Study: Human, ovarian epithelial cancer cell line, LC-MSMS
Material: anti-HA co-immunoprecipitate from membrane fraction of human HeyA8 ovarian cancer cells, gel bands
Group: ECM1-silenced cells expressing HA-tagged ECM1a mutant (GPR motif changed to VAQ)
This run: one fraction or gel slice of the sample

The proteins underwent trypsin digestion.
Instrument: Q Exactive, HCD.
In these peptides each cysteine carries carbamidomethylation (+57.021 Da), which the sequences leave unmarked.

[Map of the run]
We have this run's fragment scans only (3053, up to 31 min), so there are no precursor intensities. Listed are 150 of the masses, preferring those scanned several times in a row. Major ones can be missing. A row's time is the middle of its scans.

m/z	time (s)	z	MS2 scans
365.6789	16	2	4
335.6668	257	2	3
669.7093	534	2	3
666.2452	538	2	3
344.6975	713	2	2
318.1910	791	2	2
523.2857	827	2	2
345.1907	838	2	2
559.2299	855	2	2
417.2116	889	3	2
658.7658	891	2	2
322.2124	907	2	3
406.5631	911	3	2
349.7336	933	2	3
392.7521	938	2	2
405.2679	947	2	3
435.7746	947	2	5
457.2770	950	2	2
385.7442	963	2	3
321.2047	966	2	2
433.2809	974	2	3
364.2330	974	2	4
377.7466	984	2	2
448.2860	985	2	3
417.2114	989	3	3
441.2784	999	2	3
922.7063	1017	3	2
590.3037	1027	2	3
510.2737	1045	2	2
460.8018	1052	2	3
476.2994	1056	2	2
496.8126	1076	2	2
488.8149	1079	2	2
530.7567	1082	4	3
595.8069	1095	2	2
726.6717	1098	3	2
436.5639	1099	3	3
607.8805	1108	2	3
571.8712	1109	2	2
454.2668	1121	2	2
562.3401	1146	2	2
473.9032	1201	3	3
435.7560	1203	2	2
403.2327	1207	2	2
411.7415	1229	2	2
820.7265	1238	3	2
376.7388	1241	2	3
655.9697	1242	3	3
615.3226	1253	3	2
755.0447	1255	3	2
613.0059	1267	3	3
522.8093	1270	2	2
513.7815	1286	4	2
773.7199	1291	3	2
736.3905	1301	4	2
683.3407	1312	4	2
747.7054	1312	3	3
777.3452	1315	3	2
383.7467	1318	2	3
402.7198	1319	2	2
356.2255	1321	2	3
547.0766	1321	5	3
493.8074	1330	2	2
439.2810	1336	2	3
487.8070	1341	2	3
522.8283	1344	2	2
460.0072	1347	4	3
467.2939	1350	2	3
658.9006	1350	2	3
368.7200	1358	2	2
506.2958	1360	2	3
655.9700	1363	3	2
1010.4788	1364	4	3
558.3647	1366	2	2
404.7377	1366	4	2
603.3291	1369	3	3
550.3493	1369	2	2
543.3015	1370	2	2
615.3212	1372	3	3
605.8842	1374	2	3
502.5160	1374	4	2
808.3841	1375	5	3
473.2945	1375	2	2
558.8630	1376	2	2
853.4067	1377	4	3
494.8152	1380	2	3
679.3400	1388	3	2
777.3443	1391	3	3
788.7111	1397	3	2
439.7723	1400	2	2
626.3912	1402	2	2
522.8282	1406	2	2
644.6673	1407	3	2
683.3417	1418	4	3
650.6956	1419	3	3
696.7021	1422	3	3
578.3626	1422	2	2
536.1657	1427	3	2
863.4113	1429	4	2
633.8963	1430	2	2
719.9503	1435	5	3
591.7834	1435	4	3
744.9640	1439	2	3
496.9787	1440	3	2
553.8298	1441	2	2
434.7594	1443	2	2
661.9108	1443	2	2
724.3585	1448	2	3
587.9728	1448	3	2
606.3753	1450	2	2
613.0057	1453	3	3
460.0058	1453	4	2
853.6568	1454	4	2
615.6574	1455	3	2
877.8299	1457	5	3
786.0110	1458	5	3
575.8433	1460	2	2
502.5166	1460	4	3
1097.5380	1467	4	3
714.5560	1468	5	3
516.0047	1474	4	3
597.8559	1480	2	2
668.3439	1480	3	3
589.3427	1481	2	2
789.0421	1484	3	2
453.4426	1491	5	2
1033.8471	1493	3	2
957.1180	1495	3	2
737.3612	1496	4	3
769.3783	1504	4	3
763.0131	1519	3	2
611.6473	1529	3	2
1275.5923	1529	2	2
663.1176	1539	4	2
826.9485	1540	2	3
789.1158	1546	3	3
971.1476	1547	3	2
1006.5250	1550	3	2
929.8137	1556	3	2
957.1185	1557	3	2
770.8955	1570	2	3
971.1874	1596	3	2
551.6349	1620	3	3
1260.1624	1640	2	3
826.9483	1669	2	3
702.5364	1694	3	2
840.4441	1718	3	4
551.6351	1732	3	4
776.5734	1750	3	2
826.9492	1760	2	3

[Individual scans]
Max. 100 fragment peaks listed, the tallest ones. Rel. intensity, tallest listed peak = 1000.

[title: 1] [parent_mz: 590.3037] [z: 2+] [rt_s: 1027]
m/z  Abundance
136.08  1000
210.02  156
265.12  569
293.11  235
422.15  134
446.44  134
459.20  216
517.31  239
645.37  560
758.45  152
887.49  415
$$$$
Ranking:
#1 YEELQITAGR, 90%
Protein: Keratin, type II cytoskeletal 1 (KRT1, P04264) (or a close relative), a common contaminant
Assigned peaks:
136.08,imm Y
265.12,a(2)
645.37,y(6)
887.49,y(8)
517.31,y(5)
293.11,b(2)
758.45,y(7)
422.15,b(3)

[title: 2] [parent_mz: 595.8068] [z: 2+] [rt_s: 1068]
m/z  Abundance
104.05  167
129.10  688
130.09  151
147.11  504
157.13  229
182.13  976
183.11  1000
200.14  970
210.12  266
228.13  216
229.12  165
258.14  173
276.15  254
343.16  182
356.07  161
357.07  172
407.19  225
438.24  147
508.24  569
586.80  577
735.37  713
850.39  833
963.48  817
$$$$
Ranking:
#1 QVLDNLTMEK, 99%
Protein: Keratin, type I cytoskeletal 9 (KRT9, P35527) (or a close relative), a common contaminant
Assigned peaks:
200.14,a(2)
850.39,y(7)
963.48,y(8)
735.37,y(6)
129.10,y(1)-H2O
586.80,p-H2O++
508.24,y(4)
147.11,y(1)
210.12,b(2)-H2O
276.15,y(2)
407.19,y(3)
228.13,b(2)
343.16,int(LDN)
258.14,y(2)-H2O
104.05,imm M
229.12,int(LD)
130.09,y(1)-NH3
438.24,b(4)-H2O

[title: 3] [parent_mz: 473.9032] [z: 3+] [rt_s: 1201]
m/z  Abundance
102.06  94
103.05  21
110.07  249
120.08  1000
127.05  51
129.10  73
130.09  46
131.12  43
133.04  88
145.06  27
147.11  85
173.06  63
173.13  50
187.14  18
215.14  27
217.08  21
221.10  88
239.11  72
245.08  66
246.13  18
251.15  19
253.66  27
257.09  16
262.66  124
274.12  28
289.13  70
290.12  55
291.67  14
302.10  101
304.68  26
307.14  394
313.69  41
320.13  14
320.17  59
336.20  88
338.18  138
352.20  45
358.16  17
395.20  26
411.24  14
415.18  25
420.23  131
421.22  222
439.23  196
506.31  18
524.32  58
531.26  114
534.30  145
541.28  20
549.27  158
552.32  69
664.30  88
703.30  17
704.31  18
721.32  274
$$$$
Ranking:
#1 SLHTLFGDELCK, 99%
Protein: Albumin (ALB, P02769, Bos taurus), a common contaminant
Assigned peaks:
120.08,imm F
307.14,y(2)
721.32,y(6)
110.07,imm H
421.22,b(4)-H2O
439.23,b(4)
549.27,y(4)
534.30,b(5)-H2O
338.18,b(3)
420.23,y(3)
531.26,y(4)-H2O
302.10,int(GDE)
102.06,imm E
133.04,imm C(cam)
221.10,int(HT-H2O)
664.30,y(5)
147.11,y(1)
129.10,y(1)-H2O
239.11,int(HT)
289.13,y(2)-H2O
552.32,b(5)
245.08,int(DE)
173.06,int(GD)
320.17,b(3)-H2O
524.32,a(5)
290.12,y(2)-NH3
173.13,a(2)
130.09,y(1)-NH3
352.20,int(LHT)
274.12,int(LC)
145.06,int(GD-CO)
215.14,int(TL)
415.18,int(GDEL)
217.08,int(DE-CO)
251.15,int(LH)
246.13,int(LC-CO)
187.14,int(TL-CO)
358.16,int(DEL)
320.13,int(FGD)

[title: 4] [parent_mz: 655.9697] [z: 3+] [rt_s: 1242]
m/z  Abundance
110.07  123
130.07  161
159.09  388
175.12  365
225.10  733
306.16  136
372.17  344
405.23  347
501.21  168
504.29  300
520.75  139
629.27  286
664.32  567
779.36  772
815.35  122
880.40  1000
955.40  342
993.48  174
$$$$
Ranking:
#1 SHFEQWGTLTDCVVMR, 99%
Protein: Heterogeneous nuclear ribonucleoprotein A1 (HNRNPA1, P09651) (or a close relative)
Assigned peaks:
880.40,y(7)
779.36,y(6)
225.10,b(2)
664.32,y(5)
159.09,imm W
175.12,y(1)
405.23,y(3)
372.17,b(3)
955.40,b(8)-H2O
504.29,y(4)
629.27,b(5)
993.48,y(8)
501.21,b(4)
306.16,y(2)
110.07,imm H
815.35,b(6)

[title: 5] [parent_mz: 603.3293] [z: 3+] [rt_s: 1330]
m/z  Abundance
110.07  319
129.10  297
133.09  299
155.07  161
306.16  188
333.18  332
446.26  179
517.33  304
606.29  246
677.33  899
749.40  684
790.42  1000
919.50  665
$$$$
Ranking:
#1 VAHALAEGLGVIACIGEK, 90%
Protein: Triosephosphate isomerase (TPI1, P60174)
Assigned peaks:
790.42,y(7)
677.33,y(6)
749.40,b(8)
919.50,b(10)
333.18,y(3)
110.07,imm H
129.10,y(1)-H2O
606.29,y(5)
446.26,y(4)

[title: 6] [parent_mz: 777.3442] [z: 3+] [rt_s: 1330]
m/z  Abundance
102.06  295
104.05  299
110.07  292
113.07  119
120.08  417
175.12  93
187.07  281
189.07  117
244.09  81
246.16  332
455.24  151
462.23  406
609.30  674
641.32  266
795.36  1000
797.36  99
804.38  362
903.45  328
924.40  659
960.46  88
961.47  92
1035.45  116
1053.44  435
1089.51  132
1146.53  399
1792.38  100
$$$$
Ranking:
#1 AFVHWYVGEGMEEGEFSEAR, 99%
Protein: Tubulin alpha-1A chain (TUBA1A, Q71U36) (or a close relative)
Assigned peaks:
795.36,y(7)
609.30,y(5)
924.40,y(8)
1053.44,y(9)
120.08,imm F
462.23,y(4)
1146.53,b(10)
804.38,b(6)
246.16,y(2)
903.45,b(7)
104.05,imm M
102.06,imm E
110.07,imm H
187.07,int(GE)
641.32,b(5)
455.24,b(4)
1089.51,b(9)
189.07,int(GM)
1035.45,y(9)-H2O
175.12,y(1)
244.09,int(GEG)

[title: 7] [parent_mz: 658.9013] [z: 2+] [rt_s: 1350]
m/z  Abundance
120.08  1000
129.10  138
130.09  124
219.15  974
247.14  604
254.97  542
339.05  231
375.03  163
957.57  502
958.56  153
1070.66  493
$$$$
Ranking:
#1 VFIGNLNTLVVK, 60%
#2 something else, 40%
Protein: Isoform C1 of Heterogeneous nuclear ribonucleoproteins C1/C2 (HNRNPC, P07910-2) (or a close relative), if the peptide is right
Assigned peaks:
120.08,imm F
219.15,a(2)
247.14,b(2)
957.57,y(9)
1070.66,y(10)
129.10,y(1)-H2O
130.09,y(1)-NH3

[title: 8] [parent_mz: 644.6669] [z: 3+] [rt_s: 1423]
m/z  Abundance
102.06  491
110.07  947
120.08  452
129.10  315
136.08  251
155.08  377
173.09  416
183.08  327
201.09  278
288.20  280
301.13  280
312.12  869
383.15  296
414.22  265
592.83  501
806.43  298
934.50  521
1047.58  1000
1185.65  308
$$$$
Ranking:
#1 EAEAAIYHLQLFEELR, 90%
Protein: Pyruvate kinase PKM (PKM, P14618)
Assigned peaks:
1047.58,y(8)
110.07,imm H
312.12,b(3)-H2O
934.50,y(7)
592.83,y(9)++
102.06,a(1)
120.08,imm F
173.09,a(2)
183.08,b(2)-H2O
806.43,y(6)
383.15,b(4)-H2O
288.20,y(2)
301.13,int(YH)
201.09,b(2)
414.22,int(IYH)
136.08,imm Y

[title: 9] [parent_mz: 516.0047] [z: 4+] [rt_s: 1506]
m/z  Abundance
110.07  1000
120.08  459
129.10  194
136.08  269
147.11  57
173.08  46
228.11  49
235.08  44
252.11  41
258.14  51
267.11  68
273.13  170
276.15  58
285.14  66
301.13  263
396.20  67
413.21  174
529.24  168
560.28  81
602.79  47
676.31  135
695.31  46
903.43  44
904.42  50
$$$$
Ranking:
#1 HYLDFINHYANLFHEK, 99%
Protein: Cytoplasmic dynein 1 heavy chain 1 (DYNC1H1, Q14204)
Assigned peaks:
110.07,imm H
120.08,imm F
136.08,imm Y
301.13,b(2)
129.10,y(1)-H2O
413.21,y(3)
273.13,a(2)
529.24,b(4)
676.31,b(5)
560.28,y(4)
267.11,int(HE)
396.20,b(3)-H2O
285.14,int(FH)
276.15,y(2)
147.11,y(1)
258.14,y(2)-H2O
903.43,b(7)
252.11,int(NH)

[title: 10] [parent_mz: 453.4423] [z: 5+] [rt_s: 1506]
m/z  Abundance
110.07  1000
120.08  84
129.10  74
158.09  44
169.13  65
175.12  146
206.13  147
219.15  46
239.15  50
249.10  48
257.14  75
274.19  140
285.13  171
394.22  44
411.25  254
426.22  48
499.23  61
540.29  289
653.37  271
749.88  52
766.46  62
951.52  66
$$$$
Ranking:
#1 HFVDSHHQKPVNAIIEHVR, 99%
Protein: Staphylococcal nuclease domain-containing protein 1 (SND1, Q7KZF4)
Assigned peaks:
110.07,imm H
540.29,y(4)
653.37,y(5)
411.25,y(3)
285.13,b(2)
206.13,y(3)++
175.12,y(1)
274.19,y(2)
120.08,imm F
257.14,a(2)
951.52,y(8)
766.46,y(6)
499.23,b(4)
394.22,y(3)-NH3
158.09,y(1)-NH3

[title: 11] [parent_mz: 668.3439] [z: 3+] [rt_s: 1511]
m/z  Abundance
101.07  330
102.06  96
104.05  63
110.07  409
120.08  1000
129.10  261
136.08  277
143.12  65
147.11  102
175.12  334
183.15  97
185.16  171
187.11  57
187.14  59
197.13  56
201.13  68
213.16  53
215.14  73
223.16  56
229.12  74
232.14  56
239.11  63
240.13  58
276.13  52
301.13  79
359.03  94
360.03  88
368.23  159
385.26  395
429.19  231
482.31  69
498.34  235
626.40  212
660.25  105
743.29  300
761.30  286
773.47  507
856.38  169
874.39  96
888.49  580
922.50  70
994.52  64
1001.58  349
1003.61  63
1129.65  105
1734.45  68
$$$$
Ranking:
#1 YHQCATIQLDFQLPIR, 99%
Protein: Threonine--tRNA ligase 2, cytoplasmic (TARS3, A2RTX5) (or a close relative)
Assigned peaks:
120.08,imm F
888.49,y(7)
773.47,y(6)
110.07,imm H
385.26,y(3)
1001.58,y(8)
175.12,y(1)
101.07,imm Q
743.29,b(6)-H2O
761.30,b(6)
136.08,imm Y
498.34,y(4)
429.19,b(3)
626.40,y(5)
856.38,b(7)-H2O
368.23,y(3)-NH3
660.25,b(5)
1129.65,y(9)
874.39,b(7)
301.13,b(2)
229.12,int(LD)
215.14,int(TI)
201.13,int(LD-CO)
187.14,int(TI-CO)
197.13,int(TI-H2O)
276.13,int(FQ)

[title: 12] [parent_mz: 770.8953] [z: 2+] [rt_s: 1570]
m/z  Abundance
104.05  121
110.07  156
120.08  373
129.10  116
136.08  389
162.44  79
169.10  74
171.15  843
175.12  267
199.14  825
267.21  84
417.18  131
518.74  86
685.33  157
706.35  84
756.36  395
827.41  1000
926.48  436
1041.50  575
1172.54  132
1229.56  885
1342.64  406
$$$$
Ranking:
#1 VVIGMDVAASEFFR, 99%
Protein: Alpha-enolase (ENO1, P06733)
Assigned peaks:
827.41,y(7)
1229.56,y(11)
171.15,a(2)
199.14,b(2)
1041.50,y(9)
926.48,y(8)
1342.64,y(12)
756.36,y(6)
120.08,imm F
175.12,y(1)
685.33,y(5)
1172.54,y(10)
417.18,int(IGMD)
104.05,imm M

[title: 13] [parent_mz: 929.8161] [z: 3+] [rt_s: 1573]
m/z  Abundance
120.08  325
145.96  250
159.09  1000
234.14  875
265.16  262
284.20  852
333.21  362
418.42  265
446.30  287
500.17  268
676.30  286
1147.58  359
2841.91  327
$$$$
Ranking:
#1 GILVASDSGAVELWELDENETLIVSK, 60%
#2 something else, 40%
Protein: Methylosome protein WDR77 (WDR77, Q9BQA1), if the peptide is right
Assigned peaks:
159.09,imm W
234.14,y(2)
284.20,b(3)
333.21,y(3)
1147.58,y(10)
446.30,y(4)

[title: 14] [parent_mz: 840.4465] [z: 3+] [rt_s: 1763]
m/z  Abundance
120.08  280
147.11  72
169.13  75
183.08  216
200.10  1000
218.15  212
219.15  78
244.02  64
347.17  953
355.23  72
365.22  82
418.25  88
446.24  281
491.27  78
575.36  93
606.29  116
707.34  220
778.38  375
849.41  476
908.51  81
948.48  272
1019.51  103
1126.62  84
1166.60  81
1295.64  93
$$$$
Ranking:
#1 AQFVPLPVSVSVEFAVAATDCIAK, 99%
Protein: Alpha-2-HS-glycoprotein (AHSG, P12763, Bos taurus), a common contaminant
Assigned peaks:
200.10,b(2)
347.17,b(3)
849.41,y(8)
778.38,y(7)
446.24,b(4)
120.08,imm F
948.48,y(9)
707.34,y(6)
183.08,b(2)-NH3
218.15,y(2)
606.29,y(5)
1019.51,y(10)
1295.64,y(12)
418.25,a(4)
1166.60,y(11)
491.27,y(4)
147.11,y(1)

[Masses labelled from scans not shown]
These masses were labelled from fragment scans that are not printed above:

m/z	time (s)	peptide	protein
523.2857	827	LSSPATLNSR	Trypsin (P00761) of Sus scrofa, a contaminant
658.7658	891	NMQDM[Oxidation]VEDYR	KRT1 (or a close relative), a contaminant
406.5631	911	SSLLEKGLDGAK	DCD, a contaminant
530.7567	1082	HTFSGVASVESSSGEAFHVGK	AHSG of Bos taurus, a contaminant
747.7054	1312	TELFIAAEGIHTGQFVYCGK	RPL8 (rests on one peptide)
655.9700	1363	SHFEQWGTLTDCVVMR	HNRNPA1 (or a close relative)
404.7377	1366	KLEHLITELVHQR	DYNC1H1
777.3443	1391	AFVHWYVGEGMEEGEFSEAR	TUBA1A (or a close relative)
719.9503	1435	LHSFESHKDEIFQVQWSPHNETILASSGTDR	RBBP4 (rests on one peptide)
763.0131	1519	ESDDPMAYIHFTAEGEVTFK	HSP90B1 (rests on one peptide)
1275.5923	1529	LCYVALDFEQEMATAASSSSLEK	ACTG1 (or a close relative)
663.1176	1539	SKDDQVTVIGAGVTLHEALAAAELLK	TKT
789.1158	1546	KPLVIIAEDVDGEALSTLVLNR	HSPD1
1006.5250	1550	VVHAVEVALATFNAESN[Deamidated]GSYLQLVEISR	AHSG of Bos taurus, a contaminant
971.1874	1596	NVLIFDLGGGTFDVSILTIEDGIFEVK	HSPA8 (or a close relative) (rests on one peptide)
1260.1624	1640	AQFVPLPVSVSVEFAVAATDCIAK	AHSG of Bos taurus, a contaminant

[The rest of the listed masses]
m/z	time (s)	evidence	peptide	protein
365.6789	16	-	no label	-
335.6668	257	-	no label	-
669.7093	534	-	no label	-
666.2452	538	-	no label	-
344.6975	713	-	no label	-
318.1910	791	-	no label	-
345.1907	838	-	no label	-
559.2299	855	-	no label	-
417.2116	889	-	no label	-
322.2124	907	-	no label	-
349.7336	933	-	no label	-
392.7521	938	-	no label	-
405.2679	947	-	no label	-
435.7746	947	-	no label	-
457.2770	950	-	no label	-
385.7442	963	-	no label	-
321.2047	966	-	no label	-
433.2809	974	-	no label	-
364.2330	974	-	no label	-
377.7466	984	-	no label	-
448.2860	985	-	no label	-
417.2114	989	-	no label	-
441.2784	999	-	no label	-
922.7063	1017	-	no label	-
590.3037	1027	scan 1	YEELQITAGR	KRT1 (or a close relative), a contaminant
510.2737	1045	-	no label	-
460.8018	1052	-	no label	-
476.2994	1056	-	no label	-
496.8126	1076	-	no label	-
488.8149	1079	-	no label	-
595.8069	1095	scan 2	QVLDNLTMEK	KRT9 (or a close relative), a contaminant
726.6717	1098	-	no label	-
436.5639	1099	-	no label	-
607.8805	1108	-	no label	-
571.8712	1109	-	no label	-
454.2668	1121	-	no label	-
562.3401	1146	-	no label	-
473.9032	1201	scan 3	SLHTLFGDELCK	ALB of Bos taurus, a contaminant
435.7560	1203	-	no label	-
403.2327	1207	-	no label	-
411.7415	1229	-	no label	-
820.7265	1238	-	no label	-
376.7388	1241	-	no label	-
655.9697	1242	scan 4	SHFEQWGTLTDCVVMR	HNRNPA1 (or a close relative)
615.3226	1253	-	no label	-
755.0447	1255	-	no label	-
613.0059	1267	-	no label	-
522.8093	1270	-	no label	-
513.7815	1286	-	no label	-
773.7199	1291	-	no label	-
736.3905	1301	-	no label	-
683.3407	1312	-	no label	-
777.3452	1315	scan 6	AFVHWYVGEGMEEGEFSEAR	TUBA1A (or a close relative)
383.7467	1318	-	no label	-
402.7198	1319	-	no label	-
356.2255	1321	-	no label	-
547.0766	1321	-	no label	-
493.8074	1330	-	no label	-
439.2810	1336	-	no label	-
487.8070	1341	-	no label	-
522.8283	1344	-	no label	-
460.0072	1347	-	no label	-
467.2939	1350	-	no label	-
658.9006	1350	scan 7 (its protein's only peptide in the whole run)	VFIGNLNTLVVK (uncertain)	HNRNPC (or a close relative), if the peptide is right (rests on one peptide)
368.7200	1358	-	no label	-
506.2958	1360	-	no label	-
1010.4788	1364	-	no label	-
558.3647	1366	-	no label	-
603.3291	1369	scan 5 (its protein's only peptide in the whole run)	VAHALAEGLGVIACIGEK	TPI1 (rests on one peptide)
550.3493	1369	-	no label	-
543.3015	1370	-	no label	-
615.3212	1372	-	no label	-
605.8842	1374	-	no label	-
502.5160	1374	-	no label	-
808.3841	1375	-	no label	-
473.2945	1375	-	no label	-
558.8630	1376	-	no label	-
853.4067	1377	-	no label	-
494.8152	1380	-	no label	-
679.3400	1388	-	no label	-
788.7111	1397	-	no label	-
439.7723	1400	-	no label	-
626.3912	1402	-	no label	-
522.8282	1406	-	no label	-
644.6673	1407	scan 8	EAEAAIYHLQLFEELR	PKM
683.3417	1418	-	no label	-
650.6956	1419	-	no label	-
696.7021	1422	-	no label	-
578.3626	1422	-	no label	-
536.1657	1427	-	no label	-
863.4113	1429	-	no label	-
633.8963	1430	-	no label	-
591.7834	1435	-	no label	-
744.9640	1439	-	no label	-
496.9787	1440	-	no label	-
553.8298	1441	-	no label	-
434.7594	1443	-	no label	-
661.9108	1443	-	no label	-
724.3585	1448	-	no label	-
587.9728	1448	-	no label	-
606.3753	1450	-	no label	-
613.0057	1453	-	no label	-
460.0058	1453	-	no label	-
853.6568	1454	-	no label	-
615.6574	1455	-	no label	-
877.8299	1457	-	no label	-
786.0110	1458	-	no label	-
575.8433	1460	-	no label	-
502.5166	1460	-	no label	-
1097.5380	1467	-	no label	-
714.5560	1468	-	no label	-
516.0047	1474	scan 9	HYLDFINHYANLFHEK	DYNC1H1
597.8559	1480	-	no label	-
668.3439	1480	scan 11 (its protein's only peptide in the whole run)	YHQCATIQLDFQLPIR	TARS3 (or a close relative) (rests on one peptide)
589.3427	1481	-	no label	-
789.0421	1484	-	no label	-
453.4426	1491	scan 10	HFVDSHHQKPVNAIIEHVR	SND1
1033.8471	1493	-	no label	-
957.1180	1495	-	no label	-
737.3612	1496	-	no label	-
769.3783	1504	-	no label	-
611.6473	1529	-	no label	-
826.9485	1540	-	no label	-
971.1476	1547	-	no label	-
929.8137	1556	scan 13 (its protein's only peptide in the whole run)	GILVASDSGAVELWELDENETLIVSK (uncertain)	WDR77, if the peptide is right (rests on one peptide)
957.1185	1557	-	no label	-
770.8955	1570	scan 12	VVIGMDVAASEFFR	ENO1
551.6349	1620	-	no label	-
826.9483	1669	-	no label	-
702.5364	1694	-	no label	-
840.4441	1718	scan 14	AQFVPLPVSVSVEFAVAATDCIAK	AHSG of Bos taurus, a contaminant
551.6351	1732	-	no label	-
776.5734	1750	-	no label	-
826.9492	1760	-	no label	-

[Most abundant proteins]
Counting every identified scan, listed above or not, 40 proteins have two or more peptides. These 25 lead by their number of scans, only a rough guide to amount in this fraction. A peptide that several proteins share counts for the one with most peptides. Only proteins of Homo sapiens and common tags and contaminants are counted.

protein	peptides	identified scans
Albumin (ALB, P02769, Bos taurus), a common contaminant	28	51
Heat shock protein HSP 90-beta (HSP90AB1, P08238)	4	37
Alpha-2-HS-glycoprotein (AHSG, P12763, Bos taurus), a common contaminant	3	29
Keratin, type II cytoskeletal 1 (KRT1, P04264), a common contaminant	17	23
Keratin, type I cytoskeletal 9 (KRT9, P35527), a common contaminant	15	19
Trypsin (P00761, Sus scrofa), a common contaminant	4	15
Keratin, type I cytoskeletal 10 (KRT10, P13645), a common contaminant	11	11
Tubulin alpha-1A chain (TUBA1A, Q71U36) (or a close relative)	5	10
60 kDa heat shock protein, mitochondrial (HSPD1, P10809)	3	10
Glyceraldehyde-3-phosphate dehydrogenase (GAPDH, P04406)	3	9
Alpha-enolase (ENO1, P06733)	4	8
Heterogeneous nuclear ribonucleoprotein A1 (HNRNPA1, P09651) (or a close relative)	3	7
Hornerin (HRNR, Q86YZ3), a common contaminant	6	6
Transketolase (TKT, P29401)	3	6
Elongation factor 2 (EEF2, P13639)	3	6
Keratin, type II cytoskeletal 6C (KRT6C, P48668) (or a close relative), a common contaminant	5	5
Dermcidin (DCD, P81605), a common contaminant	4	5
Histone H2A type 1-A (H2AC1, Q96QV6) (or a close relative)	3	5
Vimentin (VIM, P08670)	3	5
Pyruvate kinase PKM (PKM, P14618)	3	5
Nucleophosmin (NPM1, P06748)	2	5
Keratin, type II cytoskeletal 5 (KRT5, P13647), a common contaminant	4	4
Keratin, type I cytoskeletal 14 (KRT14, P02533), a common contaminant	4	4
Keratin, type II cytoskeletal 2 epidermal (KRT2, P35908), a common contaminant	4	4
Actin, cytoplasmic 2 (ACTG1, P63261) (or a close relative)	3	4